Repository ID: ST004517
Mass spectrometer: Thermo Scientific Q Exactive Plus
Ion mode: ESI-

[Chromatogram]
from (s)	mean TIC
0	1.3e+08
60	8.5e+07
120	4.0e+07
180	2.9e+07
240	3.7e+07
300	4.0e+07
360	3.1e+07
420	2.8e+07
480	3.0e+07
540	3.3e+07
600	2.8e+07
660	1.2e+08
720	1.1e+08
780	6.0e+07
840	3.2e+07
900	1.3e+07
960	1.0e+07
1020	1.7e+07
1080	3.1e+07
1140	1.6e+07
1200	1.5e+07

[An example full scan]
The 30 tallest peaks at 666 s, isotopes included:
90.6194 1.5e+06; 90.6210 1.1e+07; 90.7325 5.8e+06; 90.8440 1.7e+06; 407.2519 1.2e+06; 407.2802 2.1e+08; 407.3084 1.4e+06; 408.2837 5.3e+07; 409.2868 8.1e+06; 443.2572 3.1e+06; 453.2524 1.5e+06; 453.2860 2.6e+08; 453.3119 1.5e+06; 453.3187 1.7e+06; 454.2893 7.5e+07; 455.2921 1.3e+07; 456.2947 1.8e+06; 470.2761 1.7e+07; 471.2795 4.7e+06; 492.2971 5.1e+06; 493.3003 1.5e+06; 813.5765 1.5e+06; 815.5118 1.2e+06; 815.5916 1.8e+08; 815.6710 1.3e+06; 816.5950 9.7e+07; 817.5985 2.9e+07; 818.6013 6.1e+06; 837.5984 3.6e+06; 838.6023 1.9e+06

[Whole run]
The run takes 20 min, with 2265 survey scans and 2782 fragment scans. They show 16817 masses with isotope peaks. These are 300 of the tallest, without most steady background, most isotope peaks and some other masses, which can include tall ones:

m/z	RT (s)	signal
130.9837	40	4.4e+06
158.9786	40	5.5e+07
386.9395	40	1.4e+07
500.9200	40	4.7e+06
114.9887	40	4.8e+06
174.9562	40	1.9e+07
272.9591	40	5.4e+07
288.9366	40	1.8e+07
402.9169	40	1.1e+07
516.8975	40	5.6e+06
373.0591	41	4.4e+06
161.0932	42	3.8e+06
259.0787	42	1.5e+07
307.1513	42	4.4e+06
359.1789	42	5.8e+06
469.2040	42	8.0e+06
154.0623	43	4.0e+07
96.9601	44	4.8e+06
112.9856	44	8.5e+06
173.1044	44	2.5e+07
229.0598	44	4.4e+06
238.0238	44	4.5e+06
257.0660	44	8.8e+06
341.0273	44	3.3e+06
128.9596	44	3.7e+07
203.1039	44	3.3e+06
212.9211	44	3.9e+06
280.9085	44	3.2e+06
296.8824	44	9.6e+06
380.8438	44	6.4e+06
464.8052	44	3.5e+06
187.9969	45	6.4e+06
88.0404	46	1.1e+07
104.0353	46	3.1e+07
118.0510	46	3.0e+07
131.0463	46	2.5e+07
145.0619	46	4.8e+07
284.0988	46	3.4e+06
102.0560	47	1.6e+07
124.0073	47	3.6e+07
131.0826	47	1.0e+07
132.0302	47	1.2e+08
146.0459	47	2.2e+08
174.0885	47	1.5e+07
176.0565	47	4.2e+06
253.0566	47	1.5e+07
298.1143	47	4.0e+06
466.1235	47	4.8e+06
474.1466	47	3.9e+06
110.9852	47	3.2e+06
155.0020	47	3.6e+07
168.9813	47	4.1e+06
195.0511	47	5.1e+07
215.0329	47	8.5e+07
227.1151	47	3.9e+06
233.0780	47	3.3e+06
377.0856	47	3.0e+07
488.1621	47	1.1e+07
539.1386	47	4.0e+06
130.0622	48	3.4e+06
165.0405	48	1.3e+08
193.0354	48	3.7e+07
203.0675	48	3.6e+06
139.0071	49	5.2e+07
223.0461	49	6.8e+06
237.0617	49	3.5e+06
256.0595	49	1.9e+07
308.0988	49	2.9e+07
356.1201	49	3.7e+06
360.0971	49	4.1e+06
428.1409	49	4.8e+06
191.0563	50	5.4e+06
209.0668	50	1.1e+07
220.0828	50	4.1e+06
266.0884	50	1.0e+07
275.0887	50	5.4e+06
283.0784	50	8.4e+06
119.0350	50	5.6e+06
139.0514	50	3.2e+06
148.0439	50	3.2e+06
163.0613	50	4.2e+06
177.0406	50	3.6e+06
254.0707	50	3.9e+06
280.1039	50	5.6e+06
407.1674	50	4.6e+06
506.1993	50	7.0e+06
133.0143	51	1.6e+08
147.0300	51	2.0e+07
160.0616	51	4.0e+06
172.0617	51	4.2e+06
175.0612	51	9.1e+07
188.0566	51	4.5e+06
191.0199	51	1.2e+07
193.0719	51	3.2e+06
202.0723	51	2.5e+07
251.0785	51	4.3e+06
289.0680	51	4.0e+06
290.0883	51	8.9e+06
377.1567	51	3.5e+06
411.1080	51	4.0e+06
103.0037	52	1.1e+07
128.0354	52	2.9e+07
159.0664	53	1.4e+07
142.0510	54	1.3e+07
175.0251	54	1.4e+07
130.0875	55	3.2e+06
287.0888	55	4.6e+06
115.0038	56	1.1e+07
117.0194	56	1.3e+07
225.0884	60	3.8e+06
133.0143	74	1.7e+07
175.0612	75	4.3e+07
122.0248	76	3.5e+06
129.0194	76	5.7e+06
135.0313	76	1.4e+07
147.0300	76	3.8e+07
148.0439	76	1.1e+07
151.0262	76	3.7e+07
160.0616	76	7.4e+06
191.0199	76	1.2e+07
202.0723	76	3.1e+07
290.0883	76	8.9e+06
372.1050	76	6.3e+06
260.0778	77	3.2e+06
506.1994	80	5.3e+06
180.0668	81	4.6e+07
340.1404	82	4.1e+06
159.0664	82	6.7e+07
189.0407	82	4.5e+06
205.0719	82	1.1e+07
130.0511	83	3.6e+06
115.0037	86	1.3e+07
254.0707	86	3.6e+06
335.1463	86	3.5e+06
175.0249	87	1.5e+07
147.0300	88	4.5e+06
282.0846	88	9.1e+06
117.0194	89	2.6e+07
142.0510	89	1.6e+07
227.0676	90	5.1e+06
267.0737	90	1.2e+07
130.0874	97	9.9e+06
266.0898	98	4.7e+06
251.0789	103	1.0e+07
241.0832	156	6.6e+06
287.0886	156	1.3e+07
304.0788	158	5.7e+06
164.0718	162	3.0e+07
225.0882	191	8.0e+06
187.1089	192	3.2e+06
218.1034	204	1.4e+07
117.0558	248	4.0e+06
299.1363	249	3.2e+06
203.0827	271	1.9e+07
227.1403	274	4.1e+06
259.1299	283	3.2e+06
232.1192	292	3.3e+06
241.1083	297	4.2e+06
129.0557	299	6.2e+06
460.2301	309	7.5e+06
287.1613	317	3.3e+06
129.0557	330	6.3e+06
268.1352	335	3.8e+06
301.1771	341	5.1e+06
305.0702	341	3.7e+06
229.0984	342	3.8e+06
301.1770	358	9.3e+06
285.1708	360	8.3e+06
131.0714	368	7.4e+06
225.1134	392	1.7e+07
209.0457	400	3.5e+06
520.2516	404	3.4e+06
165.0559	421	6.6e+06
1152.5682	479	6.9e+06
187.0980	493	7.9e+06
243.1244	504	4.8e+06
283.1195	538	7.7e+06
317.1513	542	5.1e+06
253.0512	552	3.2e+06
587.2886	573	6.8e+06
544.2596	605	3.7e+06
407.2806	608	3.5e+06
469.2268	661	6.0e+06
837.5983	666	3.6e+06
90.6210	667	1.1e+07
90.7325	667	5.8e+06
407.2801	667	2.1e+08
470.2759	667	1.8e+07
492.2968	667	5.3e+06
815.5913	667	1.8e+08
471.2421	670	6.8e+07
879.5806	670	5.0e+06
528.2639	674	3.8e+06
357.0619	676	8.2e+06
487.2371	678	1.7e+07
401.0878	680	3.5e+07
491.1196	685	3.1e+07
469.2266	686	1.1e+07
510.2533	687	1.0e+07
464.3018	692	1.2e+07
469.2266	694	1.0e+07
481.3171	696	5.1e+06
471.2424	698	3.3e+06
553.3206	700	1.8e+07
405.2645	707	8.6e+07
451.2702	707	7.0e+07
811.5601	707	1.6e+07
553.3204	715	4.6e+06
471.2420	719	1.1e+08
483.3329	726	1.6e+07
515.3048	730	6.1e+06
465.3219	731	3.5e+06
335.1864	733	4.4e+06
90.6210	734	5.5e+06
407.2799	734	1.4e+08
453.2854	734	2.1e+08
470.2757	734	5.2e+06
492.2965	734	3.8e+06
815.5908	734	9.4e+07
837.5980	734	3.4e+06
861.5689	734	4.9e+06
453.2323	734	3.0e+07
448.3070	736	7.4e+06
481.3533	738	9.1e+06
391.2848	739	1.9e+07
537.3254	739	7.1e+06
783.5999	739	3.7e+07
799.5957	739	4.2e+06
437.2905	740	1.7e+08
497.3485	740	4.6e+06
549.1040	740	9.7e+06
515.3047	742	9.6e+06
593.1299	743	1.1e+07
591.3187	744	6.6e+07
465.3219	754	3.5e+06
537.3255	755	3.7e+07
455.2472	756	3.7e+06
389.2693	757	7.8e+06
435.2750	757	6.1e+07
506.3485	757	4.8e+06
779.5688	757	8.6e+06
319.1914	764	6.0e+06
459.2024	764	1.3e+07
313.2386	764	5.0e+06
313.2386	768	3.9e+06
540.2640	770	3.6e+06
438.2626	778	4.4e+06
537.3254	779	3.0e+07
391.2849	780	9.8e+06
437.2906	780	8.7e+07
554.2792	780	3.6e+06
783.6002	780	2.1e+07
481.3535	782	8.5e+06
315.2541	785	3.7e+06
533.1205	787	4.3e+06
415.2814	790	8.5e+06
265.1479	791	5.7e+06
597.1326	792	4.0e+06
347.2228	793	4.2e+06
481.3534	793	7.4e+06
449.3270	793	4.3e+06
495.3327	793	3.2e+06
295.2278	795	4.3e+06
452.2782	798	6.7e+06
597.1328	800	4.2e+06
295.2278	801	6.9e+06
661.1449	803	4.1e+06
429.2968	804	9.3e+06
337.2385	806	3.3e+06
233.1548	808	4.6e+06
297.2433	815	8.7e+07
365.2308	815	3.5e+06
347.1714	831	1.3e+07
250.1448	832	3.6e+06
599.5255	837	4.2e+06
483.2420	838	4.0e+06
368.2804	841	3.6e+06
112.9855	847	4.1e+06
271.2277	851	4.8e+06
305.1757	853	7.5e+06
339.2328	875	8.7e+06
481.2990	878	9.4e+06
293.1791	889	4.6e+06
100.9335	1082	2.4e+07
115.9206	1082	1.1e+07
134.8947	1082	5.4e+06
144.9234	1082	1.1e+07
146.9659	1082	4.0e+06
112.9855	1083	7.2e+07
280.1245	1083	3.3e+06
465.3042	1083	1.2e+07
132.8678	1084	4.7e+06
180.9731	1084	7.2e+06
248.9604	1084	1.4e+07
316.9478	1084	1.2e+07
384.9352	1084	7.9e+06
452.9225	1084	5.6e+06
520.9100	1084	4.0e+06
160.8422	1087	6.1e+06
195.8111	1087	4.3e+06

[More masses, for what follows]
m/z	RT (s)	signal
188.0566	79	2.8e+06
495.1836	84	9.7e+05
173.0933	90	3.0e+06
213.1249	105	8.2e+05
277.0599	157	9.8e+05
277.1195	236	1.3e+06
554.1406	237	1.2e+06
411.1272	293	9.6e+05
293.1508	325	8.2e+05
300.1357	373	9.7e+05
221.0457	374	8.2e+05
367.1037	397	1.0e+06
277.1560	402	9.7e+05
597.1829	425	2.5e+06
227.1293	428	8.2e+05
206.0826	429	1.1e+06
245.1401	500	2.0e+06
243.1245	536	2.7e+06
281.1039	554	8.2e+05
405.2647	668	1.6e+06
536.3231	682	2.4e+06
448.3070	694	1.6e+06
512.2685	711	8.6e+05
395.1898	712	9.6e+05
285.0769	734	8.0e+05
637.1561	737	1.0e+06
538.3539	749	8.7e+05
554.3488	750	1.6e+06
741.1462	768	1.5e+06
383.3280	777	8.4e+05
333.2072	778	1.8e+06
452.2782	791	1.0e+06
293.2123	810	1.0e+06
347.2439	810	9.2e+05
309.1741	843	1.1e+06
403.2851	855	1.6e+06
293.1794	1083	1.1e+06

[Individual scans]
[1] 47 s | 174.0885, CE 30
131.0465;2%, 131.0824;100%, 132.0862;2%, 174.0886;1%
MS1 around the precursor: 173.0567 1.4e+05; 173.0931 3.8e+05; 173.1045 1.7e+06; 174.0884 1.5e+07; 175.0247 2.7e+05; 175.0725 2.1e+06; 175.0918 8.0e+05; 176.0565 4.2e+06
[M-H]- of C6H13N3O3, probably Citrulline, NC(=O)NCCCC(N)C(=O)O. (p = 0.75). Class: Carboxylic acids and derivatives.
Possible structures for C6H13N3O3 [M-H]- (probability):
- Citrulline, NC(=O)NCCCC(N)C(=O)O, p=75%
- none of these, p=25%
Peak formulas, by exact mass:
- 131.0824 C5H11N2O2- loss of HNCO
- 174.0886 C6H12N3O3- precursor

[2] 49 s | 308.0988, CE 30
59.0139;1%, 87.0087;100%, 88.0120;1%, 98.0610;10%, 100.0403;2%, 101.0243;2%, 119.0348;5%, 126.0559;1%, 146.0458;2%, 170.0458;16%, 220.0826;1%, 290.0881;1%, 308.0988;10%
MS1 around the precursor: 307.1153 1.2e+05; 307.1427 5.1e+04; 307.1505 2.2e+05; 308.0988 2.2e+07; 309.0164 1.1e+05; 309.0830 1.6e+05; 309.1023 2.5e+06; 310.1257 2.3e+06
C11H19NO9, seen as [M-H]-. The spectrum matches N-acetylneuraminate, C1(O)CC(O)(C(=O)O)OC(C(O)C(O)CO)C1NC(C)=O (MSI level 2). Alternative with the same formula: Aceneuramic acid (CC(=O)NC(C(O)CC(=O)C(=O)O)C(O)C(O)C(O)CO). Belongs to Organooxygen compounds.
Peak formulas, by exact mass:
- 59.0139 C2H3O2-
- 87.0087 C3H3O3-
- 98.0610 C5H8NO-
- 100.0403 C4H6NO2-
- 101.0243 C4H5O3-
- 119.0348 C4H7O4-
- 126.0559 C6H8NO2-
- 170.0458 C7H8NO4-
- 308.0988 C11H18NO9- precursor

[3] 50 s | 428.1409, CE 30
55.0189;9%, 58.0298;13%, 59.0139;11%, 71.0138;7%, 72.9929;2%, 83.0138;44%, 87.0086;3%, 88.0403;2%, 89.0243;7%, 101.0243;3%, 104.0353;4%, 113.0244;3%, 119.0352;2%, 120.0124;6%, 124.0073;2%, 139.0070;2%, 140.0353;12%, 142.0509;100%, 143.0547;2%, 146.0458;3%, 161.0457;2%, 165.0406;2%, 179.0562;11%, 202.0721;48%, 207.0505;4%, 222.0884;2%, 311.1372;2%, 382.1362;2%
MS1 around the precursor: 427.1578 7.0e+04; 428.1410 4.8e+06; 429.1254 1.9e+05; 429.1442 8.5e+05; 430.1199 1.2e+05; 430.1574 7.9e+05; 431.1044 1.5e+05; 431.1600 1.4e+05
[M+HCOO]- of C14H25NO11; a weak lead is Glycan Lacto-N-biose, CC(=O)NC1C(O)OC(CO)C(O)C1OC1OC(CO)C(O)C(O)C1O or something close to it. (p = 0.55). Class: Organooxygen compounds.
Peak formulas, by exact mass:
- 55.0189 C3H3O-
- 58.0298 C2H4NO-
- 59.0139 C2H3O2-
- 71.0138 C3H3O2-
- 83.0138 C4H3O2-
- 89.0243 C3H5O3-
- 140.0353 C6H6NO3-
- 142.0509 C6H8NO3-
- 179.0562 C6H11O6-
- 202.0721 C8H12NO5-

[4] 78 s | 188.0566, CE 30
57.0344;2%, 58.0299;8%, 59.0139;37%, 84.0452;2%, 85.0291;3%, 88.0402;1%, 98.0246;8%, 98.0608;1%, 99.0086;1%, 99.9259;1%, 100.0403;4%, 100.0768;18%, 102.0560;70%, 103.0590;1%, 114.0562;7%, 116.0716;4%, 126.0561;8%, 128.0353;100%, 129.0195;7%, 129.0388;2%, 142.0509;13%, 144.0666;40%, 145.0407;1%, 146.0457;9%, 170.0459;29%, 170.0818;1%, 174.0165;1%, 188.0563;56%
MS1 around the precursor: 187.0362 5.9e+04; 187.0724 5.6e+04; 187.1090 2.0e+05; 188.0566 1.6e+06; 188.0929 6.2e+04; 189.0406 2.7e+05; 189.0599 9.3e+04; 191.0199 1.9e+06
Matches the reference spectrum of N-acetyl-dl-glutamic acid. Formula C7H11NO5, ion [M-H]-, structure CC(=O)NC(CCC(=O)O)C(=O)O. Belongs to Carboxylic acids and derivatives.
Peak formulas, by exact mass:
- 58.0299 C2H4NO-
- 59.0139 C2H3O2- acetate or sugar cross-ring ion
- 84.0452 C4H6NO-
- 85.0291 C4H5O2-
- 98.0246 C4H4NO2- loss of C3H6O3
- 98.0608 C5H8NO- loss of C2H2O4
- 100.0403 C4H6NO2- loss of C3H4O3
- 100.0768 C5H10NO- loss of C2O4
- 102.0560 C4H8NO2- loss of C3H2O3
- 126.0561 C6H8NO2- loss of CH2O3
- 128.0353 C5H6NO3- (*CC(NC(C)=O)C(=O)O)
- 144.0666 C6H10NO3- loss of CO2
- 146.0457 C5H8NO4- loss of C2H2O
- 170.0459 C7H8NO4- loss of H2O
- 188.0563 C7H10NO5- precursor

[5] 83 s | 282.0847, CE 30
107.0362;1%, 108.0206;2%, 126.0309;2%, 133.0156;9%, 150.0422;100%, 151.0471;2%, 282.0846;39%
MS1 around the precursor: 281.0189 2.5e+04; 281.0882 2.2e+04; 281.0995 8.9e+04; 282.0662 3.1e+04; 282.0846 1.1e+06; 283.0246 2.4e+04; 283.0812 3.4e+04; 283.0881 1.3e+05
Putatively Guanosine (C10H13N5O5, [M-H]-): Nc1nc(=O)c2ncn(C3OC(CO)C(O)C3O)c2[nH]1. Compound class: Nucleosides, nucleotides, and analogues / Purine nucleosides.
Peak formulas, by exact mass:
- 107.0362 C4H3N4-
- 108.0206 C4H2N3O-
- 126.0309 C4H4N3O2-
- 150.0422 C5H4N5O- (*n1cnc2c(=O)nc(N)[nH]c21)
- 282.0846 C10H12N5O5- precursor

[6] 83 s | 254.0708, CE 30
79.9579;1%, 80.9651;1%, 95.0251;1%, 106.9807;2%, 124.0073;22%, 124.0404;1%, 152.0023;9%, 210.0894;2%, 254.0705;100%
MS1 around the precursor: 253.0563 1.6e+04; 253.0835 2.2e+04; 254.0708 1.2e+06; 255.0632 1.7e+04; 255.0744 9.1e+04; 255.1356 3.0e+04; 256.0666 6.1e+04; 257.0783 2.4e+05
Tentatively CC(C)(CO)C(O)C(=O)NCCS(=O)(=O)O (C8H17NO6S, [M-H]-). (p = 0.59). Class: Fatty Acyls.
Possible structures for C8H17NO6S [M-H]- (probability):
- CC(C)(CO)C(O)C(=O)NCCS(=O)(=O)O, p=59%
- none of these, p=41%
Peak formulas, by exact mass:
- 80.9651 HO3S-
- 106.9807 C2H3O3S-
- 124.0073 C2H6NO3S-
- 152.0023 C3H6NO4S-
- 254.0705 C8H16NO6S- precursor

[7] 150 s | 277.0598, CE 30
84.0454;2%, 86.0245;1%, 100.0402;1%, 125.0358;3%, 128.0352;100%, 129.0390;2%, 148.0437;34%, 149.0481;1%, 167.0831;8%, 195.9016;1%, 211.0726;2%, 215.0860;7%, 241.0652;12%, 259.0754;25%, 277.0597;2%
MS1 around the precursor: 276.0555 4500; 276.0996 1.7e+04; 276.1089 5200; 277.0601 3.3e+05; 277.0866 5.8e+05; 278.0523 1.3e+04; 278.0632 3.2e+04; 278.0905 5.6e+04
[M+Cl]- of C10H14N2O5, probably Thymidine, Cc1cn(C2CC(O)C(CO)O2)c(=O)[nH]c1=O. (p = 0.87) The spectrum may be mixed.
Possible structures for C10H14N2O5 [M+Cl]- (probability):
- Thymidine, Cc1cn(C2CC(O)C(CO)O2)c(=O)[nH]c1=O, p=87%
- none of these, p=13%
Peak formulas, by exact mass:
- 128.0352 C5H6NO3-
- 167.0831 C8H11N2O2-
- 277.0597 C10H14ClN2O5- precursor

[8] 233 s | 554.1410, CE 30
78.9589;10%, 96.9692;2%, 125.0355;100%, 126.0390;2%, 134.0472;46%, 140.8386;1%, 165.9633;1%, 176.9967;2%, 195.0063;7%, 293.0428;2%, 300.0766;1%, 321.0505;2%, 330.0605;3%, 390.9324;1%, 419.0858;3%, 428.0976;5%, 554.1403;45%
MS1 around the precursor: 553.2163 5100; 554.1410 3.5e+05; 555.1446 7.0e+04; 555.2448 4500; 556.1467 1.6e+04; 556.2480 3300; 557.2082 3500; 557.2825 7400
[M-H]- of C20H26N7O10P; a weak lead is Cc1cn(C2CC(OP(=O)(O)OCC3OC(n4cnc5c(N)ncnc54)CC3O)C(CO)O2)c(=O)[nH]c1=O or something close to it. (p = 0.52). Class: Pyrimidine nucleotides.
Possible structures for C20H26N7O10P [M-H]- (probability):
- Cc1cn(C2CC(OP(=O)(O)OCC3OC(n4cnc5c(N)ncnc54)CC3O)C(CO)O2)c(=O)[nH]c1=O, p=36%
- Cc1cn(C2CC(O)C(COP(=O)(O)OC3CC(n4cnc5c(N)ncnc54)OC3CO)O2)c(=O)[nH]c1=O, p=14%
- Cc1cn(C2CC(O)C(COP(=O)(O)OCC3OC(n4cnc5c(N)ncnc54)CC3O)O2)c(=O)[nH]c1=O, p=3%
- none of these, p=47%
Peak formulas, by exact mass:
- 78.9589 O3P-
- 125.0355 C5H5N2O2-
- 134.0472 C5H4N5-
- 195.0063 C5H8O6P-
- 428.0976 C15H19N5O8P-
- 554.1403 C20H25N7O10P- precursor

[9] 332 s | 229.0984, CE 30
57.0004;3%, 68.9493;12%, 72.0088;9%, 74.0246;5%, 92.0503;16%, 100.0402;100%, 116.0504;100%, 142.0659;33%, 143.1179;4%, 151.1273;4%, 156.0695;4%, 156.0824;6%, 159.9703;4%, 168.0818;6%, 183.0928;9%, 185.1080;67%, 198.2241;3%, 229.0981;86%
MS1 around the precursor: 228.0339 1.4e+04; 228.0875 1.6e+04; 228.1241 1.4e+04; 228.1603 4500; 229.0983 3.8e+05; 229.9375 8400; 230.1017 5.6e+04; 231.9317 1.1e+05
Neutral formula C13H14N2O2 ([M-H]-); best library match Tetrahydroharman-3-carboxylic acid, SMILES O=C(O)C1Cc2c([nH]c3ccccc23)C(C)N1. Belongs to Alkaloids and derivatives > Harmala alkaloids.
Peak formulas, by exact mass:
- 72.0088 C2H2NO2-
- 74.0246 C2H4NO2- glycinate
- 92.0503 C6H6N-
- 100.0402 C4H6NO2-
- 116.0504 C8H6N-
- 142.0659 C10H8N- loss of C3H5NO2
- 156.0824 C11H10N- loss of C2H3NO2
- 168.0818 C12H10N- loss of CH3NO2
- 183.0928 C12H11N2- loss of CH2O2
- 185.1080 C12H13N2- loss of CO2
- 229.0981 C13H13N2O2- precursor

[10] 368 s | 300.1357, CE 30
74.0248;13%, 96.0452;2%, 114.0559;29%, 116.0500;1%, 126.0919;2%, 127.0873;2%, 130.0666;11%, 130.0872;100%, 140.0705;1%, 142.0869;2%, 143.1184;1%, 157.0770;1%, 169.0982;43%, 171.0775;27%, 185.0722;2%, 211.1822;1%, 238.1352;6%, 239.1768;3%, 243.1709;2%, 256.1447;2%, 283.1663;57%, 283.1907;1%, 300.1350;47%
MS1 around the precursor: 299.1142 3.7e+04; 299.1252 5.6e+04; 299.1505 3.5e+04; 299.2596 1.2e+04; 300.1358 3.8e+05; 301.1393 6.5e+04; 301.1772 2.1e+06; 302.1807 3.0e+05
[M-H]- of C16H19N3O3; probably trp-pro, NC(Cc1c[nH]c2ccccc12)C(=O)N1CCCC1C(=O)O or a near isomer. (p = 0.78). Class: Carboxylic acids and derivatives.
Peak formulas, by exact mass:
- 74.0248 C2H4NO2-
- 114.0559 C5H8NO2-
- 130.0666 C9H8N-
- 130.0872 C6H12NO2-
- 169.0982 C8H13N2O2-
- 171.0775 C7H11N2O3-
- 238.1352 C15H16N3- loss of CH2O3
- 300.1350 C16H18N3O3- precursor

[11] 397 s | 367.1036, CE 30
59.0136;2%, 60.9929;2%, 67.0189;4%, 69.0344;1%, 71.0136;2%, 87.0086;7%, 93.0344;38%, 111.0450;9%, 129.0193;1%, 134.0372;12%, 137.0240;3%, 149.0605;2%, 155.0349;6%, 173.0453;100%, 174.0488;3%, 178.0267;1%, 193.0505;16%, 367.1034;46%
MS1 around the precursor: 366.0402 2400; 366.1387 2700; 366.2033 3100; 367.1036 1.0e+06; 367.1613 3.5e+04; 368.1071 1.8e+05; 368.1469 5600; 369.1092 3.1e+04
4-Feruloylquinic acid, C17H20O9, [M-H]-, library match (level 2). SMILES C(=O)(C=Cc1ccc(O)c(OC)c1)OC1C(O)CC(O)(C(=O)O)CC1O Could also be Methyl chlorogenate (COC(=O)C1(O)CC(O)C(O)C(OC(=O)C=Cc2ccc(O)c(O)c2)C1). Compound class: Organooxygen compounds.
Peak formulas, by exact mass:
- 59.0136 C2H3O2-
- 67.0189 C4H3O-
- 69.0344 C4H5O-
- 71.0136 C3H3O2-
- 93.0344 C6H5O-
- 111.0450 C6H7O2-
- 134.0372 C8H6O2-•
- 137.0240 C7H5O3-
- 149.0605 C9H9O2-
- 155.0349 C7H7O4-
- 173.0453 C7H9O5-
- 193.0505 C10H9O4-
- 367.1034 C17H19O9- precursor

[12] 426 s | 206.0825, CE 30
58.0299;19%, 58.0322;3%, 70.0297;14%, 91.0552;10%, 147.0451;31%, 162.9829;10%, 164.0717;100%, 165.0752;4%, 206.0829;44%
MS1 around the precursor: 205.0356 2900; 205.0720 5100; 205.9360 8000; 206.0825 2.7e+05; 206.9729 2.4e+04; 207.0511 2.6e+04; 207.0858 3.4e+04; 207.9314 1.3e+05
[M-H]-, C11H13NO3, CC(=O)NC(Cc1ccccc1)C(=O)O, N-acetylphenylalanine [level 2]. Class: Organic acids and derivatives > Carboxylic acids and derivatives.
Peak formulas, by exact mass:
- 58.0299 C2H4NO-
- 70.0297 C3H4NO-
- 91.0552 C7H7- (*Cc1ccccc1)
- 147.0451 C9H7O2- (*C(Cc1ccccc1)C(=O)O)
- 164.0717 C9H10NO2- loss of C2H2O
- 206.0829 C11H12NO3- precursor

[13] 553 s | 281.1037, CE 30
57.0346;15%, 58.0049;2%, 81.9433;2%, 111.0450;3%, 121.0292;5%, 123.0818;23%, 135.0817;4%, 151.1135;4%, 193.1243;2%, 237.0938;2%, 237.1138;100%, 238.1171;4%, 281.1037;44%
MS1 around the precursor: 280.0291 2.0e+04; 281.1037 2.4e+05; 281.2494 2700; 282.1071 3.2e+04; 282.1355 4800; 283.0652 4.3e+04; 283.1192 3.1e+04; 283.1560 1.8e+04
Tentatively 3-carboxy-4-methyl-5-(4-oxopentyl)-2-furanpropanoic acid, CC(=O)CCCc1oc(CCC(=O)O)c(C(=O)O)c1C (C14H18O6, [M-H]-). (p = 0.68).
Possible structures for C14H18O6 [M-H]- (probability):
- 3-carboxy-4-methyl-5-(4-oxopentyl)-2-furanpropanoic acid, CC(=O)CCCc1oc(CCC(=O)O)c(C(=O)O)c1C, p=68%
- none of these, p=32%
Peak formulas, by exact mass:
- 57.0346 C3H5O-
- 121.0292 C7H5O2-
- 123.0818 C8H11O-
- 135.0817 C9H11O-
- 237.1138 C13H17O4- loss of CO2
- 281.1037 C14H17O6- precursor

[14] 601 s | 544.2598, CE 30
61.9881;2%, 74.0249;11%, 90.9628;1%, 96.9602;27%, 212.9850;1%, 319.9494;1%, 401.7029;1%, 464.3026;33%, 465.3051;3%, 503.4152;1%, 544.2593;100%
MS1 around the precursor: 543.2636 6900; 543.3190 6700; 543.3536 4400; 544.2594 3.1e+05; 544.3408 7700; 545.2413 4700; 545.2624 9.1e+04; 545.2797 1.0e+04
[M-H]- of C26H43NO9S; a weak lead is CC(CCC(=O)NCC(=O)O)C1CCC2C3C(O)CC4CC(OS(=O)(=O)O)CCC4(C)C3CC(O)C12C or something close to it. (p = 0.51). Class: Steroids and steroid derivatives.
Possible structures for C26H43NO9S [M-H]- (probability):
- CC(CCC(=O)NCC(=O)O)C1CCC2C3C(O)CC4CC(OS(=O)(=O)O)CCC4(C)C3CC(O)C12C, p=13%
- CC(CCC(=O)NCC(=O)O)C1CCC2C3C(OS(=O)(=O)O)CC4CC(O)CCC4(C)C3CC(O)C12C, p=10%
- Cholane glycine derivative, CC(CCC(=O)NCC(=O)O)C1CCC2C3C(O)CC4CC(O)CCC4(C)C3CC(OS(=O)(=O)O)C12C, p=6%
- none of these, p=71%
Peak formulas, by exact mass:
- 74.0249 C2H4NO2-
- 96.9602 HO4S-
- 464.3026 C26H42NO6- loss of SO3
- 544.2593 C26H42NO9S- precursor

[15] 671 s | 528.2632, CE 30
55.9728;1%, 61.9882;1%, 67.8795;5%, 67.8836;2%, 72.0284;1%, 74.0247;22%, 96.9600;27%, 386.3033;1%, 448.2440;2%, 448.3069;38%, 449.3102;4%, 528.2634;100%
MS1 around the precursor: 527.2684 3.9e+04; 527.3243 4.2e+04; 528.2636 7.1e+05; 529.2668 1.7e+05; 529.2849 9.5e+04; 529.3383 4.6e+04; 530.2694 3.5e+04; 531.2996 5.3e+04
[M-H]- of C26H43NO8S; a weak lead is CC(CCC(=O)NCC(=O)O)C1CCC2C3C(O)CC4CC(OS(=O)(=O)O)CCC4(C)C3CCC12C or something close to it. (p = 0.51). Class: Steroids and steroid derivatives.
Possible structures for C26H43NO8S [M-H]- (probability):
- CC(CCC(=O)NCC(=O)O)C1CCC2C3C(O)CC4CC(OS(=O)(=O)O)CCC4(C)C3CCC12C, p=15%
- glycochenodeoxycholic acid 7-sulfate, CC(CCC(=O)NCC(=O)O)C1CCC2C3C(OS(=O)(=O)O)CC4CC(O)CCC4(C)C3CCC12C, p=12%
- glycodeoxycholic acid 3-sulfate, CC(CCC(=O)NCC(=O)O)C1CCC2C3CCC4CC(OS(=O)(=O)O)CCC4(C)C3CC(O)C12C, p=5%
- none of these, p=68%
Peak formulas, by exact mass:
- 74.0247 C2H4NO2-
- 96.9600 HO4S-
- 448.3069 C26H42NO5- loss of SO3
- 528.2634 C26H42NO8S- precursor

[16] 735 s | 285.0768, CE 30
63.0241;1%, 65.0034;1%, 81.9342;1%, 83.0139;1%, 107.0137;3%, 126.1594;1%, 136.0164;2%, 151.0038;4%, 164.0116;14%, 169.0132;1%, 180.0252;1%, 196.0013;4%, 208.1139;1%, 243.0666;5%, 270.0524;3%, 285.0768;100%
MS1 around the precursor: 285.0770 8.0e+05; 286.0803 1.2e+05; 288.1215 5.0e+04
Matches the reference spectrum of isosakuranetin. Formula C16H14O5, ion [M-H]-, structure c1c(O)cc2c(c1O)C(=O)CC(c1ccc(OC)cc1)O2. Compound class: Phenylpropanoids and polyketides > Flavonoids.
Peak formulas, by exact mass:
- 83.0139 C4H3O2-
- 136.0164 C7H4O3-•
- 243.0666 C14H11O4- loss of C2H2O
- 270.0524 C15H10O5-•
- 285.0768 C16H13O5- precursor

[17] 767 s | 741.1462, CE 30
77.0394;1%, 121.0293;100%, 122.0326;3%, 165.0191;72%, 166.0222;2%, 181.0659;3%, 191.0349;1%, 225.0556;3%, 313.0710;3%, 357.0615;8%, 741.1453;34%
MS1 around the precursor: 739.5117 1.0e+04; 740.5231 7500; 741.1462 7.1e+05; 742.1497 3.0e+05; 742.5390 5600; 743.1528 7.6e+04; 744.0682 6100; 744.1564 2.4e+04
Tentatively O=C(O)c1ccc(C(=O)OCCOC(=O)c2ccc(C(=O)OCCOC(=O)c3ccc(C(=O)OCCOC(=O)c4ccc(C(=O)O)cc4)cc3)cc2)cc1 (C38H30O16, [M-H]-). (p = 0.56).
Possible structures for C38H30O16 [M-H]- (probability):
- O=C(O)c1ccc(C(=O)OCCOC(=O)c2ccc(C(=O)OCCOC(=O)c3ccc(C(=O)OCCOC(=O)c4ccc(C(=O)O)cc4)cc3)cc2)cc1, p=56%
- O=C(O)c1cccc(C(=O)OCCOC(=O)c2cccc(C(=O)OCCOC(=O)c3cccc(C(=O)OCCOC(=O)c4cccc(C(=O)O)c4)c3)c2)c1 (in silico), p=3%
- none of these, p=41%
Peak formulas, by exact mass:
- 121.0293 C7H5O2-
- 165.0191 C8H5O4-
- 357.0615 C18H13O8-
- 741.1453 C38H29O16- precursor

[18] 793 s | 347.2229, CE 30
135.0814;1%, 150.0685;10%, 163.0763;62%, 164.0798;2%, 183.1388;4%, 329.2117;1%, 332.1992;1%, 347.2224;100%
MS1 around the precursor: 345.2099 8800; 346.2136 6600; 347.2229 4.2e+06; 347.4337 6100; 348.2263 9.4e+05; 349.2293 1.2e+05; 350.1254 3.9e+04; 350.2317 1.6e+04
Tentatively 7'-Carboxy-alpha-chromanol, Cc1c(C)c2c(c(C)c1O)CCC(C)(CCCC(C)CCC(=O)O)O2 (C21H32O4, [M-H]-). (p = 0.68). Class: Benzopyrans.
Possible structures for C21H32O4 [M-H]- (probability):
- 7'-Carboxy-alpha-chromanol, Cc1c(C)c2c(c(C)c1O)CCC(C)(CCCC(C)CCC(=O)O)O2, p=68%
- none of these, p=32%
Peak formulas, by exact mass:
- 150.0685 C9H10O2-•
- 163.0763 C10H11O2-
- 183.1388 C11H19O2-
- 347.2224 C21H31O4- precursor

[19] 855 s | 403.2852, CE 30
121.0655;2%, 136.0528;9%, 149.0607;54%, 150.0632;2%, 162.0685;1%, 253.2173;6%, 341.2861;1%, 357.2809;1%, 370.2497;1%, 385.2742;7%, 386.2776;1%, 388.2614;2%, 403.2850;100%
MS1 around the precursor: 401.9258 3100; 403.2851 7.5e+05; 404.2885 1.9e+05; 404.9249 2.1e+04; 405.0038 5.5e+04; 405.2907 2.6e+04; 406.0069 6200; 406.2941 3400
[M-H]- of C25H40O4; a weak lead is 11'-Carboxy-gamma-chromanol, Cc1c(O)cc2c(c1C)OC(C)(CCCC(C)CCCC(C)CCC(=O)O)CC2 or something close to it. (p = 0.67). Class: Prenol lipids.
Peak formulas, by exact mass:
- 136.0528 C8H8O2-•
- 149.0607 C9H9O2-
- 253.2173 C16H29O2-
- 385.2742 C25H37O3- loss of H2O
- 403.2850 C25H39O4- precursor

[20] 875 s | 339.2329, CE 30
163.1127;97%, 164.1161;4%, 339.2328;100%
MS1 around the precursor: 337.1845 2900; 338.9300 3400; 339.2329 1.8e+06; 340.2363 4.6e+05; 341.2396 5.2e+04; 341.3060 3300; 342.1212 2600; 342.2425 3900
[M-H]- of C23H32O2, probably 2,2`-Methylenebis(6-tert-butyl-p-cresol), Cc1cc(Cc2cc(C)cc(C(C)(C)C)c2O)c(O)c(C(C)(C)C)c1. (p = 0.88). Class: Benzene and substituted derivatives.
Possible structures for C23H32O2 [M-H]- (probability):
- 2,2`-Methylenebis(6-tert-butyl-p-cresol), Cc1cc(Cc2cc(C)cc(C(C)(C)C)c2O)c(O)c(C(C)(C)C)c1, p=88%
- none of these, p=12%
Peak formulas, by exact mass:
- 163.1127 C11H15O- (*c1cc(C)cc(C(C)(C)C)c1O)
- 339.2328 C23H31O2- precursor

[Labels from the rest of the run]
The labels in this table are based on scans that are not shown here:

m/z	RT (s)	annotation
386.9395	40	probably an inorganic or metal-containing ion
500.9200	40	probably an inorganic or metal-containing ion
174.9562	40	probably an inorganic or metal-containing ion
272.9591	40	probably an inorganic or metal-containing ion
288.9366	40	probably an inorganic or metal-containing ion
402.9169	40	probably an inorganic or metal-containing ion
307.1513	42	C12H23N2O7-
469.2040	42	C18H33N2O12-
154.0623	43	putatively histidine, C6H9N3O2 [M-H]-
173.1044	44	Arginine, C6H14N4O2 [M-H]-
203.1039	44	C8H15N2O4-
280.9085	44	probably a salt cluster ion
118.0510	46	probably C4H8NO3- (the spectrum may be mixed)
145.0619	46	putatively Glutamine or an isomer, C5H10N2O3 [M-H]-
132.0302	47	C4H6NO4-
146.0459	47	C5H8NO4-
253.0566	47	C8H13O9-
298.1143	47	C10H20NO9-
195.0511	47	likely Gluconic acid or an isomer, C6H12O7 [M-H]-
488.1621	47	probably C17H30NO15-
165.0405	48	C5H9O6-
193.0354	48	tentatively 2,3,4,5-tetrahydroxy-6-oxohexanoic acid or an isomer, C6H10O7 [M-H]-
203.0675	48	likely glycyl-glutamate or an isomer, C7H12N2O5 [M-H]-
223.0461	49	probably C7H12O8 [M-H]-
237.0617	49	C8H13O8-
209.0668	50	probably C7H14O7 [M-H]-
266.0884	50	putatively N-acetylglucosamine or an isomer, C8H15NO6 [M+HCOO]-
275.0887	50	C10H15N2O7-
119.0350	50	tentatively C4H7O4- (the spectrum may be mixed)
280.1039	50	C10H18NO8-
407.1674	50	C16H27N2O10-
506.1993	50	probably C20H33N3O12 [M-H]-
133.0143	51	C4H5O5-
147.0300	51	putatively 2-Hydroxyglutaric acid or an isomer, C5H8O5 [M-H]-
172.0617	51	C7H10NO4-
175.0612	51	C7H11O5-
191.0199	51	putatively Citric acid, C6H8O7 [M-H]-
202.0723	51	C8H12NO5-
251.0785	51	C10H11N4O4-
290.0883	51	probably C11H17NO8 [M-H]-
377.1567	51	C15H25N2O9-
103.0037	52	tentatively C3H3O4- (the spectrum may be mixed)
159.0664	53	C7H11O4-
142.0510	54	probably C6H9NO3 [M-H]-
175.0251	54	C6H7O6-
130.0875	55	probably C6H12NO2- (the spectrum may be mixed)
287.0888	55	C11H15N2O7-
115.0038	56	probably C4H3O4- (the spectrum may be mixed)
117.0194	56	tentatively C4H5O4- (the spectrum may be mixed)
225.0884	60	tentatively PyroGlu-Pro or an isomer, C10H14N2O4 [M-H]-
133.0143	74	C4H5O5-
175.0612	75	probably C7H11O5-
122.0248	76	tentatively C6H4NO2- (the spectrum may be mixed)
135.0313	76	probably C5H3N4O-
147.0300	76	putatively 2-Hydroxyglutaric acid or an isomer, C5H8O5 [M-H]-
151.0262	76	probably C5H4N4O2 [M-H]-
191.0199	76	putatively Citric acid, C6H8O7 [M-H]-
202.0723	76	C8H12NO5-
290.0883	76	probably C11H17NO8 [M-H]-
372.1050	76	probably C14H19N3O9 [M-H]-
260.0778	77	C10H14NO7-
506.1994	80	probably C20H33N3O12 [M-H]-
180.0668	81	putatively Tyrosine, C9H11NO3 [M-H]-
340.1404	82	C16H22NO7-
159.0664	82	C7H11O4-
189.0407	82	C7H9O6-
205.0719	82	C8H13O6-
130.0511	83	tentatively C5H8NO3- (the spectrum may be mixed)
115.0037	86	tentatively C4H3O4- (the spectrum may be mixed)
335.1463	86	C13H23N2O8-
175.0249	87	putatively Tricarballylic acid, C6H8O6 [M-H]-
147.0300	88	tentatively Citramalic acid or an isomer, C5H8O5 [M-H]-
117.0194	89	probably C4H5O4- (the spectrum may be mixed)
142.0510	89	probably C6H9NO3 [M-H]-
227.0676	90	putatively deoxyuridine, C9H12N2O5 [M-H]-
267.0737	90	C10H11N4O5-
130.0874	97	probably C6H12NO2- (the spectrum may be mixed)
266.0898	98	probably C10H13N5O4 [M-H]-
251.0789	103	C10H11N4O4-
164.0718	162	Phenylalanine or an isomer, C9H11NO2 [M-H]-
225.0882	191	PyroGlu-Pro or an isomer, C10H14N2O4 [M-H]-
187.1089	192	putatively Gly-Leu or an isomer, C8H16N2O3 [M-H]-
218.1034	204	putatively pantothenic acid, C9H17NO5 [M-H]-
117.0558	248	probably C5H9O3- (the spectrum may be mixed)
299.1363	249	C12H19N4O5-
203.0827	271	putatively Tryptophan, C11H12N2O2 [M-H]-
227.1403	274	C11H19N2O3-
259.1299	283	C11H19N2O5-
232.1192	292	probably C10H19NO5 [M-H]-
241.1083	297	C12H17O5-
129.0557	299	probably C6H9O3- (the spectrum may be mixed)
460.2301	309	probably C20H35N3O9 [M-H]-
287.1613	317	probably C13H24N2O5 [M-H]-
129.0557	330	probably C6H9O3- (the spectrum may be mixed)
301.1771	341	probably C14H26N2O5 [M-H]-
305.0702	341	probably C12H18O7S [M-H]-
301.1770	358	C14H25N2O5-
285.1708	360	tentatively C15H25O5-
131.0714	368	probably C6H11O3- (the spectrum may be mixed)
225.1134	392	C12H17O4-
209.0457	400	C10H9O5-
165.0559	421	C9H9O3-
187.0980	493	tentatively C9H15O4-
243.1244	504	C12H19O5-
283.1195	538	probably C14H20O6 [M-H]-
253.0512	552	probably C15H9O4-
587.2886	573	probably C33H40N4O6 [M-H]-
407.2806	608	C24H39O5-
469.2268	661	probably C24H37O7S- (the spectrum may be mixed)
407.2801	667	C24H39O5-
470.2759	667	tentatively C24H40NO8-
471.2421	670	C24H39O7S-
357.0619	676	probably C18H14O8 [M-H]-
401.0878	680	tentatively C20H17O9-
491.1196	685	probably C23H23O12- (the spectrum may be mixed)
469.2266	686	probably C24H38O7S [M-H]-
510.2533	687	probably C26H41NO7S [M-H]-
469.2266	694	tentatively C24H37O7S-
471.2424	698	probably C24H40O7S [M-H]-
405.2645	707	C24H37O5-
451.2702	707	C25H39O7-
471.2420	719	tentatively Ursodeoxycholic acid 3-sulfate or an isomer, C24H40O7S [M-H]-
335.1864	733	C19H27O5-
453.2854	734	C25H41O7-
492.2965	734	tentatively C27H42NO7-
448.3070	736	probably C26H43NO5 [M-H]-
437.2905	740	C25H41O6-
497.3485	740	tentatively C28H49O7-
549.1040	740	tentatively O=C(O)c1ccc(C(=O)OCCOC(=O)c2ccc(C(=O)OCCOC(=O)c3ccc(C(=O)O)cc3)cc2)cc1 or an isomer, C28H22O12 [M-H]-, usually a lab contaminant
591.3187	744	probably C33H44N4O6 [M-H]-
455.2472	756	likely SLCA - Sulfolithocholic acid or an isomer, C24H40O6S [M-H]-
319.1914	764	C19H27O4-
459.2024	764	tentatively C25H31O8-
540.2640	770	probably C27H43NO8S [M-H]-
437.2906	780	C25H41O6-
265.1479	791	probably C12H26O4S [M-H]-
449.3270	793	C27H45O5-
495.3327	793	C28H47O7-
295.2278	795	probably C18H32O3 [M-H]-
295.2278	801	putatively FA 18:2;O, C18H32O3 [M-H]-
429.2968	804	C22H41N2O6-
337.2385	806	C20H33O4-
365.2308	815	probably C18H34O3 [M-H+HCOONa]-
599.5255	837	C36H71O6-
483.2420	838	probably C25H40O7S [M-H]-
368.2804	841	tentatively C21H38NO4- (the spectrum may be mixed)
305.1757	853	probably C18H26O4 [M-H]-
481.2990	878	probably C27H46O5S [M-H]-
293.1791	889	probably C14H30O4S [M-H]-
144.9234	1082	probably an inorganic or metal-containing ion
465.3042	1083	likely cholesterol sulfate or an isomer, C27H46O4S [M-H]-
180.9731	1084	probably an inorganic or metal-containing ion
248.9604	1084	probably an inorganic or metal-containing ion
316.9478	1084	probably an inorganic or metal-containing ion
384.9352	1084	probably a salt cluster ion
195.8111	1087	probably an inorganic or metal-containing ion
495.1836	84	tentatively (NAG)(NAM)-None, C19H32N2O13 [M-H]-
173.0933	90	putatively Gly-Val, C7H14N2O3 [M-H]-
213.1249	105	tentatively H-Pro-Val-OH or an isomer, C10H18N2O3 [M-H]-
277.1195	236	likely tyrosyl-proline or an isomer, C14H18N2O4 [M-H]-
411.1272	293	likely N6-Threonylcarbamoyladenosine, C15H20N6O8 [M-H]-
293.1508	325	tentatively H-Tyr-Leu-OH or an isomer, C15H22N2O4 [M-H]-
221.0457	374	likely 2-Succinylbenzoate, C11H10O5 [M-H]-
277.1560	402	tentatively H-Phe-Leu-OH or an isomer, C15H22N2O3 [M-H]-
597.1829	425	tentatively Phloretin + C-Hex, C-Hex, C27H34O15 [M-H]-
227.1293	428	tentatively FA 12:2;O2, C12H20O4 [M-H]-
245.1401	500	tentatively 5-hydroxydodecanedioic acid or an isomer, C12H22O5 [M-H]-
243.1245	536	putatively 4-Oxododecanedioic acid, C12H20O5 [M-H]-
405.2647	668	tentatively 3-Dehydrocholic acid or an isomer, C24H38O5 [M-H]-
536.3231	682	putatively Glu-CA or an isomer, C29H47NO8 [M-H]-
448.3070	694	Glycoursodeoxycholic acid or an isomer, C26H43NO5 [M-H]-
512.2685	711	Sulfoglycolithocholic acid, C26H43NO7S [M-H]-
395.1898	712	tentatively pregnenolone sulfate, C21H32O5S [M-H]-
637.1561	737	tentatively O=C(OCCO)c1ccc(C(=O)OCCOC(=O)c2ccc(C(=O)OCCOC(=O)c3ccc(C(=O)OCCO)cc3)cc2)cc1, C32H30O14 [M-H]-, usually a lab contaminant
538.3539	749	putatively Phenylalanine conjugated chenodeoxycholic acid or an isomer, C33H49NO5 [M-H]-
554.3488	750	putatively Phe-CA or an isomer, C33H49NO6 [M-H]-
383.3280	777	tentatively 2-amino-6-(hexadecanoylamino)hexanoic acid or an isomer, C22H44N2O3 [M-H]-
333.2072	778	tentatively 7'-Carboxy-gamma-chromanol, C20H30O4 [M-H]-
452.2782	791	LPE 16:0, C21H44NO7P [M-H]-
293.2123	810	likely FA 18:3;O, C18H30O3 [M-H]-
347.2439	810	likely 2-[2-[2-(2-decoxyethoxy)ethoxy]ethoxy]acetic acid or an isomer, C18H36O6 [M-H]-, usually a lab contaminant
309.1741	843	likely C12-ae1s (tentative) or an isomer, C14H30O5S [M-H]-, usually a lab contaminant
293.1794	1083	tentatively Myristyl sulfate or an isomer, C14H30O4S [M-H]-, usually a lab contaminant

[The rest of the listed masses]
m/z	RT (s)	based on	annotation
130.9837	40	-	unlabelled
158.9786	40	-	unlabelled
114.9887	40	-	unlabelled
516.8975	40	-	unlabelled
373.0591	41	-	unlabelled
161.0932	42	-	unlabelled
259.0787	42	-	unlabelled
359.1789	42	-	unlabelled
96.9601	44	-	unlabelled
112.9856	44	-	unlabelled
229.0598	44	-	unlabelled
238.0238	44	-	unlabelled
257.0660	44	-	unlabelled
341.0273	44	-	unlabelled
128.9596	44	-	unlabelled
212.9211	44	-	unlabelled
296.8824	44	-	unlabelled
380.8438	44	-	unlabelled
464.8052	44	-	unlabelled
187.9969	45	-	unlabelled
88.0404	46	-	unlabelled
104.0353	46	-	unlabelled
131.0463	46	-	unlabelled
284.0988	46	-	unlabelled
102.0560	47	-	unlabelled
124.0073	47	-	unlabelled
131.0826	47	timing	probably an in-source fragment of the molecule that gives 174.0885 (likely Citrulline)
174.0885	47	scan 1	likely Citrulline, C6H13N3O3 [M-H]-
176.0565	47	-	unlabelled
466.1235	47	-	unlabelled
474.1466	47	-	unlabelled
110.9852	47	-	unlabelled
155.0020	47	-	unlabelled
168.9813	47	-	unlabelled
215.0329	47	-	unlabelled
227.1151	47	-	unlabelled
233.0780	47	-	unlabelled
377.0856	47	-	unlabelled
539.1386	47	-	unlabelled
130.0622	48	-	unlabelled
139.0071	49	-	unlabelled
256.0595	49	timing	probably [M+Cl]- of the molecule that gives 266.0884 (putatively N-acetylglucosamine or an isomer)
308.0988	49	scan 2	putatively N-acetylneuraminate or an isomer, C11H19NO9 [M-H]-
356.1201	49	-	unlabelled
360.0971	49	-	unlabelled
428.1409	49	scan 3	tentatively Glycan Lacto-N-biose or an isomer, C14H25NO11 [M+HCOO]-
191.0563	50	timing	probably [M-H-H2O]- of the molecule that gives 209.0668 (C7H14O7)
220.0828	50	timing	probably [M-H]- of the molecule that gives 266.0884 (putatively N-acetylglucosamine or an isomer)
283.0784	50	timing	probably [M+NO3]- of the molecule that gives 266.0884 (putatively N-acetylglucosamine or an isomer)
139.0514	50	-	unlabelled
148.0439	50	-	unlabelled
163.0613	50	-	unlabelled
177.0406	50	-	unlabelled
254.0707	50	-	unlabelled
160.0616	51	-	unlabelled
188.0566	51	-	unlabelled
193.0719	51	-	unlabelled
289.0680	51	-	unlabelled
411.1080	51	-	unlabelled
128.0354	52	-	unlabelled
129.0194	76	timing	probably [M-H-H2O]- of the molecule that gives 147.0300 (putatively 2-Hydroxyglutaric acid or an isomer)
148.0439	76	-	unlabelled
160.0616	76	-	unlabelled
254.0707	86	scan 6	tentatively CC(C)(CO)C(O)C(=O)NCCS(=O)(=O)O, C8H17NO6S [M-H]-
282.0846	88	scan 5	putatively Guanosine, C10H13N5O5 [M-H]-
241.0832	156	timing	probably [M-H]- of the molecule that gives 277.0599 (likely Thymidine)
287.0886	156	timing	probably [M+HCOO]- of the molecule that gives 277.0599 (likely Thymidine)
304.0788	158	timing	probably [M+NO3]- of the molecule that gives 277.0599 (likely Thymidine)
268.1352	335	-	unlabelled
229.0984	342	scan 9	putatively Tetrahydroharman-3-carboxylic acid, C13H14N2O2 [M-H]-
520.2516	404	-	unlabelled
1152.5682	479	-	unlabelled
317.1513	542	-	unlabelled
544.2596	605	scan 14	tentatively CC(CCC(=O)NCC(=O)O)C1CCC2C3C(O)CC4CC(OS(=O)(=O)O)CCC4(C)C3CC(O)C12C or an isomer, C26H43NO9S [M-H]-
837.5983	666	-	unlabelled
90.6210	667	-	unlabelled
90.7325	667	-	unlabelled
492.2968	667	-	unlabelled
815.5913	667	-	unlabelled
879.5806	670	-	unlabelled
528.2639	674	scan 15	tentatively CC(CCC(=O)NCC(=O)O)C1CCC2C3C(O)CC4CC(OS(=O)(=O)O)CCC4(C)C3CCC12C or an isomer, C26H43NO8S [M-H]-
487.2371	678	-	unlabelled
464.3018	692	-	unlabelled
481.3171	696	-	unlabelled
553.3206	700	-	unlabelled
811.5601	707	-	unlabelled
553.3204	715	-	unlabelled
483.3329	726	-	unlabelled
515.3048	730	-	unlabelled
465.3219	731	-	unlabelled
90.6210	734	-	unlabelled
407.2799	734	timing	probably [M-H]- of the molecule that gives 453.2854 (C24H40O5)
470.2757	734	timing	probably [M+NO3]- of the molecule that gives 453.2854 (C24H40O5)
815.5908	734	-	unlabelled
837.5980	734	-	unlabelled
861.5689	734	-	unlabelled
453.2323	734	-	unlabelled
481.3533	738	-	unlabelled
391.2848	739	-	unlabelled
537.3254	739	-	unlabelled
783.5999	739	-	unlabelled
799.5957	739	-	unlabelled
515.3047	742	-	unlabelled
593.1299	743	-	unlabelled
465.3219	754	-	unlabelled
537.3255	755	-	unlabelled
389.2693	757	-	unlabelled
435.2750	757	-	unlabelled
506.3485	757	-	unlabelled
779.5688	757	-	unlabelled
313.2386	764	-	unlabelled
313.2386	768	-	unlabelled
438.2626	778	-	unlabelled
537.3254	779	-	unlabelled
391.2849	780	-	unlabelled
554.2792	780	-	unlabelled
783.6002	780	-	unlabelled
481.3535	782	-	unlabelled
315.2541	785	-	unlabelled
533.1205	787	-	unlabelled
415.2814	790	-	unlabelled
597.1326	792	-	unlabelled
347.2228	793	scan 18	tentatively 7'-Carboxy-alpha-chromanol, C21H32O4 [M-H]-
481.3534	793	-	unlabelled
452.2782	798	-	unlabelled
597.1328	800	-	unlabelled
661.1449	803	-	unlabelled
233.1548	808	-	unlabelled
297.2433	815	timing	probably [M-H]- of the molecule that gives 365.2308 (C18H34O3)
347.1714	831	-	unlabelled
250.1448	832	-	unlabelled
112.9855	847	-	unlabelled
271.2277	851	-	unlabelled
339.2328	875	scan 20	likely 2,2`-Methylenebis(6-tert-butyl-p-cresol), C23H32O2 [M-H]-, usually a lab contaminant
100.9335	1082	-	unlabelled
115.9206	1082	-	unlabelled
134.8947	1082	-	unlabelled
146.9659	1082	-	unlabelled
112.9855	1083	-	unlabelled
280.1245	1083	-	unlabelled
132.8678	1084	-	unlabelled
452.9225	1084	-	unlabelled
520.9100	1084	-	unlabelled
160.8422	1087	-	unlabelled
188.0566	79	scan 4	putatively N-acetyl-dl-glutamic acid, C7H11NO5 [M-H]-
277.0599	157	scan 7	likely Thymidine, C10H14N2O5 [M+Cl]- (the spectrum may be mixed)
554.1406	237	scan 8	tentatively Cc1cn(C2CC(OP(=O)(O)OCC3OC(n4cnc5c(N)ncnc54)CC3O)C(CO)O2)c(=O)[nH]c1=O or an isomer, C20H26N7O10P [M-H]-
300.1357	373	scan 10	likely trp-pro or an isomer, C16H19N3O3 [M-H]-
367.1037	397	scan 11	putatively 4-Feruloylquinic acid or an isomer, C17H20O9 [M-H]-
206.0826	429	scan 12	putatively N-acetylphenylalanine, C11H13NO3 [M-H]-
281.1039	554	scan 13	tentatively 3-carboxy-4-methyl-5-(4-oxopentyl)-2-furanpropanoic acid, C14H18O6 [M-H]-
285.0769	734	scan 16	putatively isosakuranetin, C16H14O5 [M-H]-
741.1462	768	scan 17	tentatively O=C(O)c1ccc(C(=O)OCCOC(=O)c2ccc(C(=O)OCCOC(=O)c3ccc(C(=O)OCCOC(=O)c4ccc(C(=O)O)cc4)cc3)cc2)cc1, C38H30O16 [M-H]-, usually a lab contaminant
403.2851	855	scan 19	tentatively 11'-Carboxy-gamma-chromanol or an isomer, C25H40O4 [M-H]-

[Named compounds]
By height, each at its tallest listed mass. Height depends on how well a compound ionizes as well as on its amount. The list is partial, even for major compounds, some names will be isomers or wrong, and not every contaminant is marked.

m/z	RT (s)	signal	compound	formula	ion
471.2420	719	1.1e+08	tentatively Ursodeoxycholic acid 3-sulfate or an isomer	C24H40O7S	[M-H]-
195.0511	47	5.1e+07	likely Gluconic acid or an isomer	C6H12O7	[M-H]-
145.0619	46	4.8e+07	putatively Glutamine or an isomer	C5H10N2O3	[M-H]-
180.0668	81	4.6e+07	putatively Tyrosine	C9H11NO3	[M-H]-
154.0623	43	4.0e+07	putatively histidine	C6H9N3O2	[M-H]-
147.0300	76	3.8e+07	putatively 2-Hydroxyglutaric acid or an isomer	C5H8O5	[M-H]-
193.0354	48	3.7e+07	tentatively 2,3,4,5-tetrahydroxy-6-oxohexanoic acid or an isomer	C6H10O7	[M-H]-
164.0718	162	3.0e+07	Phenylalanine or an isomer	C9H11NO2	[M-H]-
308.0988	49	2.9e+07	putatively N-acetylneuraminate or an isomer	C11H19NO9	[M-H]-
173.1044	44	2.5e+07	Arginine	C6H14N4O2	[M-H]-
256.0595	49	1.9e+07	putatively N-acetylglucosamine or an isomer	C8H15NO6	probably [M+Cl]-
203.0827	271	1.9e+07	putatively Tryptophan	C11H12N2O2	[M-H]-
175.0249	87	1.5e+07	putatively Tricarballylic acid	C6H8O6	[M-H]-
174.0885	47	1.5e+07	likely Citrulline	C6H13N3O3	[M-H]-
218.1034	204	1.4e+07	putatively pantothenic acid	C9H17NO5	[M-H]-
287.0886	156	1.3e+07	likely Thymidine (the spectrum may be mixed)	C10H14N2O5	probably [M+HCOO]-
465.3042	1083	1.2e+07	likely cholesterol sulfate or an isomer	C27H46O4S	[M-H]-
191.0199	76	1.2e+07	putatively Citric acid	C6H8O7	[M-H]-
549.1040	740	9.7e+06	tentatively O=C(O)c1ccc(C(=O)OCCOC(=O)c2ccc(C(=O)OCCOC(=O)c3ccc(C(=O)O)cc3)cc2)cc1 or an isomer, usually a lab contaminant	C28H22O12	[M-H]-
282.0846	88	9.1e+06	putatively Guanosine	C10H13N5O5	[M-H]-
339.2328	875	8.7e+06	likely 2,2`-Methylenebis(6-tert-butyl-p-cresol), usually a lab contaminant	C23H32O2	[M-H]-
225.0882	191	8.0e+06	PyroGlu-Pro or an isomer	C10H14N2O4	[M-H]-
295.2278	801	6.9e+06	putatively FA 18:2;O	C18H32O3	[M-H]-
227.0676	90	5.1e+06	putatively deoxyuridine	C9H12N2O5	[M-H]-
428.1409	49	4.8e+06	tentatively Glycan Lacto-N-biose or an isomer	C14H25NO11	[M+HCOO]-
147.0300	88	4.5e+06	tentatively Citramalic acid or an isomer	C5H8O5	[M-H]-
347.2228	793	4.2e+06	tentatively 7'-Carboxy-alpha-chromanol	C21H32O4	[M-H]-
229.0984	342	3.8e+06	putatively Tetrahydroharman-3-carboxylic acid	C13H14N2O2	[M-H]-
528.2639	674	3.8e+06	tentatively CC(CCC(=O)NCC(=O)O)C1CCC2C3C(O)CC4CC(OS(=O)(=O)O)CCC4(C)C3CCC12C or an isomer	C26H43NO8S	[M-H]-
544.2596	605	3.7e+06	tentatively CC(CCC(=O)NCC(=O)O)C1CCC2C3C(O)CC4CC(OS(=O)(=O)O)CCC4(C)C3CC(O)C12C or an isomer	C26H43NO9S	[M-H]-
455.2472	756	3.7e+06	likely SLCA - Sulfolithocholic acid or an isomer	C24H40O6S	[M-H]-
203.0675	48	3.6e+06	likely glycyl-glutamate or an isomer	C7H12N2O5	[M-H]-
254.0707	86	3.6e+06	tentatively CC(C)(CO)C(O)C(=O)NCCS(=O)(=O)O	C8H17NO6S	[M-H]-
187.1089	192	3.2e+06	putatively Gly-Leu or an isomer	C8H16N2O3	[M-H]-
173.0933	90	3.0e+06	putatively Gly-Val	C7H14N2O3	[M-H]-
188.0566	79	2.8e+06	putatively N-acetyl-dl-glutamic acid	C7H11NO5	[M-H]-
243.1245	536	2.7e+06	putatively 4-Oxododecanedioic acid	C12H20O5	[M-H]-
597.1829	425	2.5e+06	tentatively Phloretin + C-Hex, C-Hex	C27H34O15	[M-H]-
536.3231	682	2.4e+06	putatively Glu-CA or an isomer	C29H47NO8	[M-H]-
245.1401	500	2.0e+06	tentatively 5-hydroxydodecanedioic acid or an isomer	C12H22O5	[M-H]-
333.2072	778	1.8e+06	tentatively 7'-Carboxy-gamma-chromanol	C20H30O4	[M-H]-
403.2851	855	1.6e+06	tentatively 11'-Carboxy-gamma-chromanol or an isomer	C25H40O4	[M-H]-
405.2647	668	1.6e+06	tentatively 3-Dehydrocholic acid or an isomer	C24H38O5	[M-H]-
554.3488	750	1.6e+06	putatively Phe-CA or an isomer	C33H49NO6	[M-H]-
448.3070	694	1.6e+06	Glycoursodeoxycholic acid or an isomer	C26H43NO5	[M-H]-
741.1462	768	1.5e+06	tentatively O=C(O)c1ccc(C(=O)OCCOC(=O)c2ccc(C(=O)OCCOC(=O)c3ccc(C(=O)OCCOC(=O)c4ccc(C(=O)O)cc4)cc3)cc2)cc1, usually a lab contaminant	C38H30O16	[M-H]-
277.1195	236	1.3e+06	likely tyrosyl-proline or an isomer	C14H18N2O4	[M-H]-
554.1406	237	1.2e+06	tentatively Cc1cn(C2CC(OP(=O)(O)OCC3OC(n4cnc5c(N)ncnc54)CC3O)C(CO)O2)c(=O)[nH]c1=O or an isomer	C20H26N7O10P	[M-H]-
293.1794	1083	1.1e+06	tentatively Myristyl sulfate or an isomer, usually a lab contaminant	C14H30O4S	[M-H]-
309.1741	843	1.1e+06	likely C12-ae1s (tentative) or an isomer, usually a lab contaminant	C14H30O5S	[M-H]-
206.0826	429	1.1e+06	putatively N-acetylphenylalanine	C11H13NO3	[M-H]-
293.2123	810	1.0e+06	likely FA 18:3;O	C18H30O3	[M-H]-
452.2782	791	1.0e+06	LPE 16:0	C21H44NO7P	[M-H]-
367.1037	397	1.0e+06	putatively 4-Feruloylquinic acid or an isomer	C17H20O9	[M-H]-
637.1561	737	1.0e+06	tentatively O=C(OCCO)c1ccc(C(=O)OCCOC(=O)c2ccc(C(=O)OCCOC(=O)c3ccc(C(=O)OCCO)cc3)cc2)cc1, usually a lab contaminant	C32H30O14	[M-H]-
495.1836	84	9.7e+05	tentatively (NAG)(NAM)-None	C19H32N2O13	[M-H]-
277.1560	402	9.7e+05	tentatively H-Phe-Leu-OH or an isomer	C15H22N2O3	[M-H]-
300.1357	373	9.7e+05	likely trp-pro or an isomer	C16H19N3O3	[M-H]-
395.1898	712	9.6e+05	tentatively pregnenolone sulfate	C21H32O5S	[M-H]-
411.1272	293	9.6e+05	likely N6-Threonylcarbamoyladenosine	C15H20N6O8	[M-H]-
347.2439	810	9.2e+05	likely 2-[2-[2-(2-decoxyethoxy)ethoxy]ethoxy]acetic acid or an isomer, usually a lab contaminant	C18H36O6	[M-H]-
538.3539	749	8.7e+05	putatively Phenylalanine conjugated chenodeoxycholic acid or an isomer	C33H49NO5	[M-H]-
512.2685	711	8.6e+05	Sulfoglycolithocholic acid	C26H43NO7S	[M-H]-
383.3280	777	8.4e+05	tentatively 2-amino-6-(hexadecanoylamino)hexanoic acid or an isomer	C22H44N2O3	[M-H]-
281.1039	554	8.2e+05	tentatively 3-carboxy-4-methyl-5-(4-oxopentyl)-2-furanpropanoic acid	C14H18O6	[M-H]-
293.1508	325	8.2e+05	tentatively H-Tyr-Leu-OH or an isomer	C15H22N2O4	[M-H]-
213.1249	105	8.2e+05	tentatively H-Pro-Val-OH or an isomer	C10H18N2O3	[M-H]-
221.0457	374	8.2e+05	likely 2-Succinylbenzoate	C11H10O5	[M-H]-
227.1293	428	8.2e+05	tentatively FA 12:2;O2	C12H20O4	[M-H]-
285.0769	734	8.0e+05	putatively isosakuranetin	C16H14O5	[M-H]-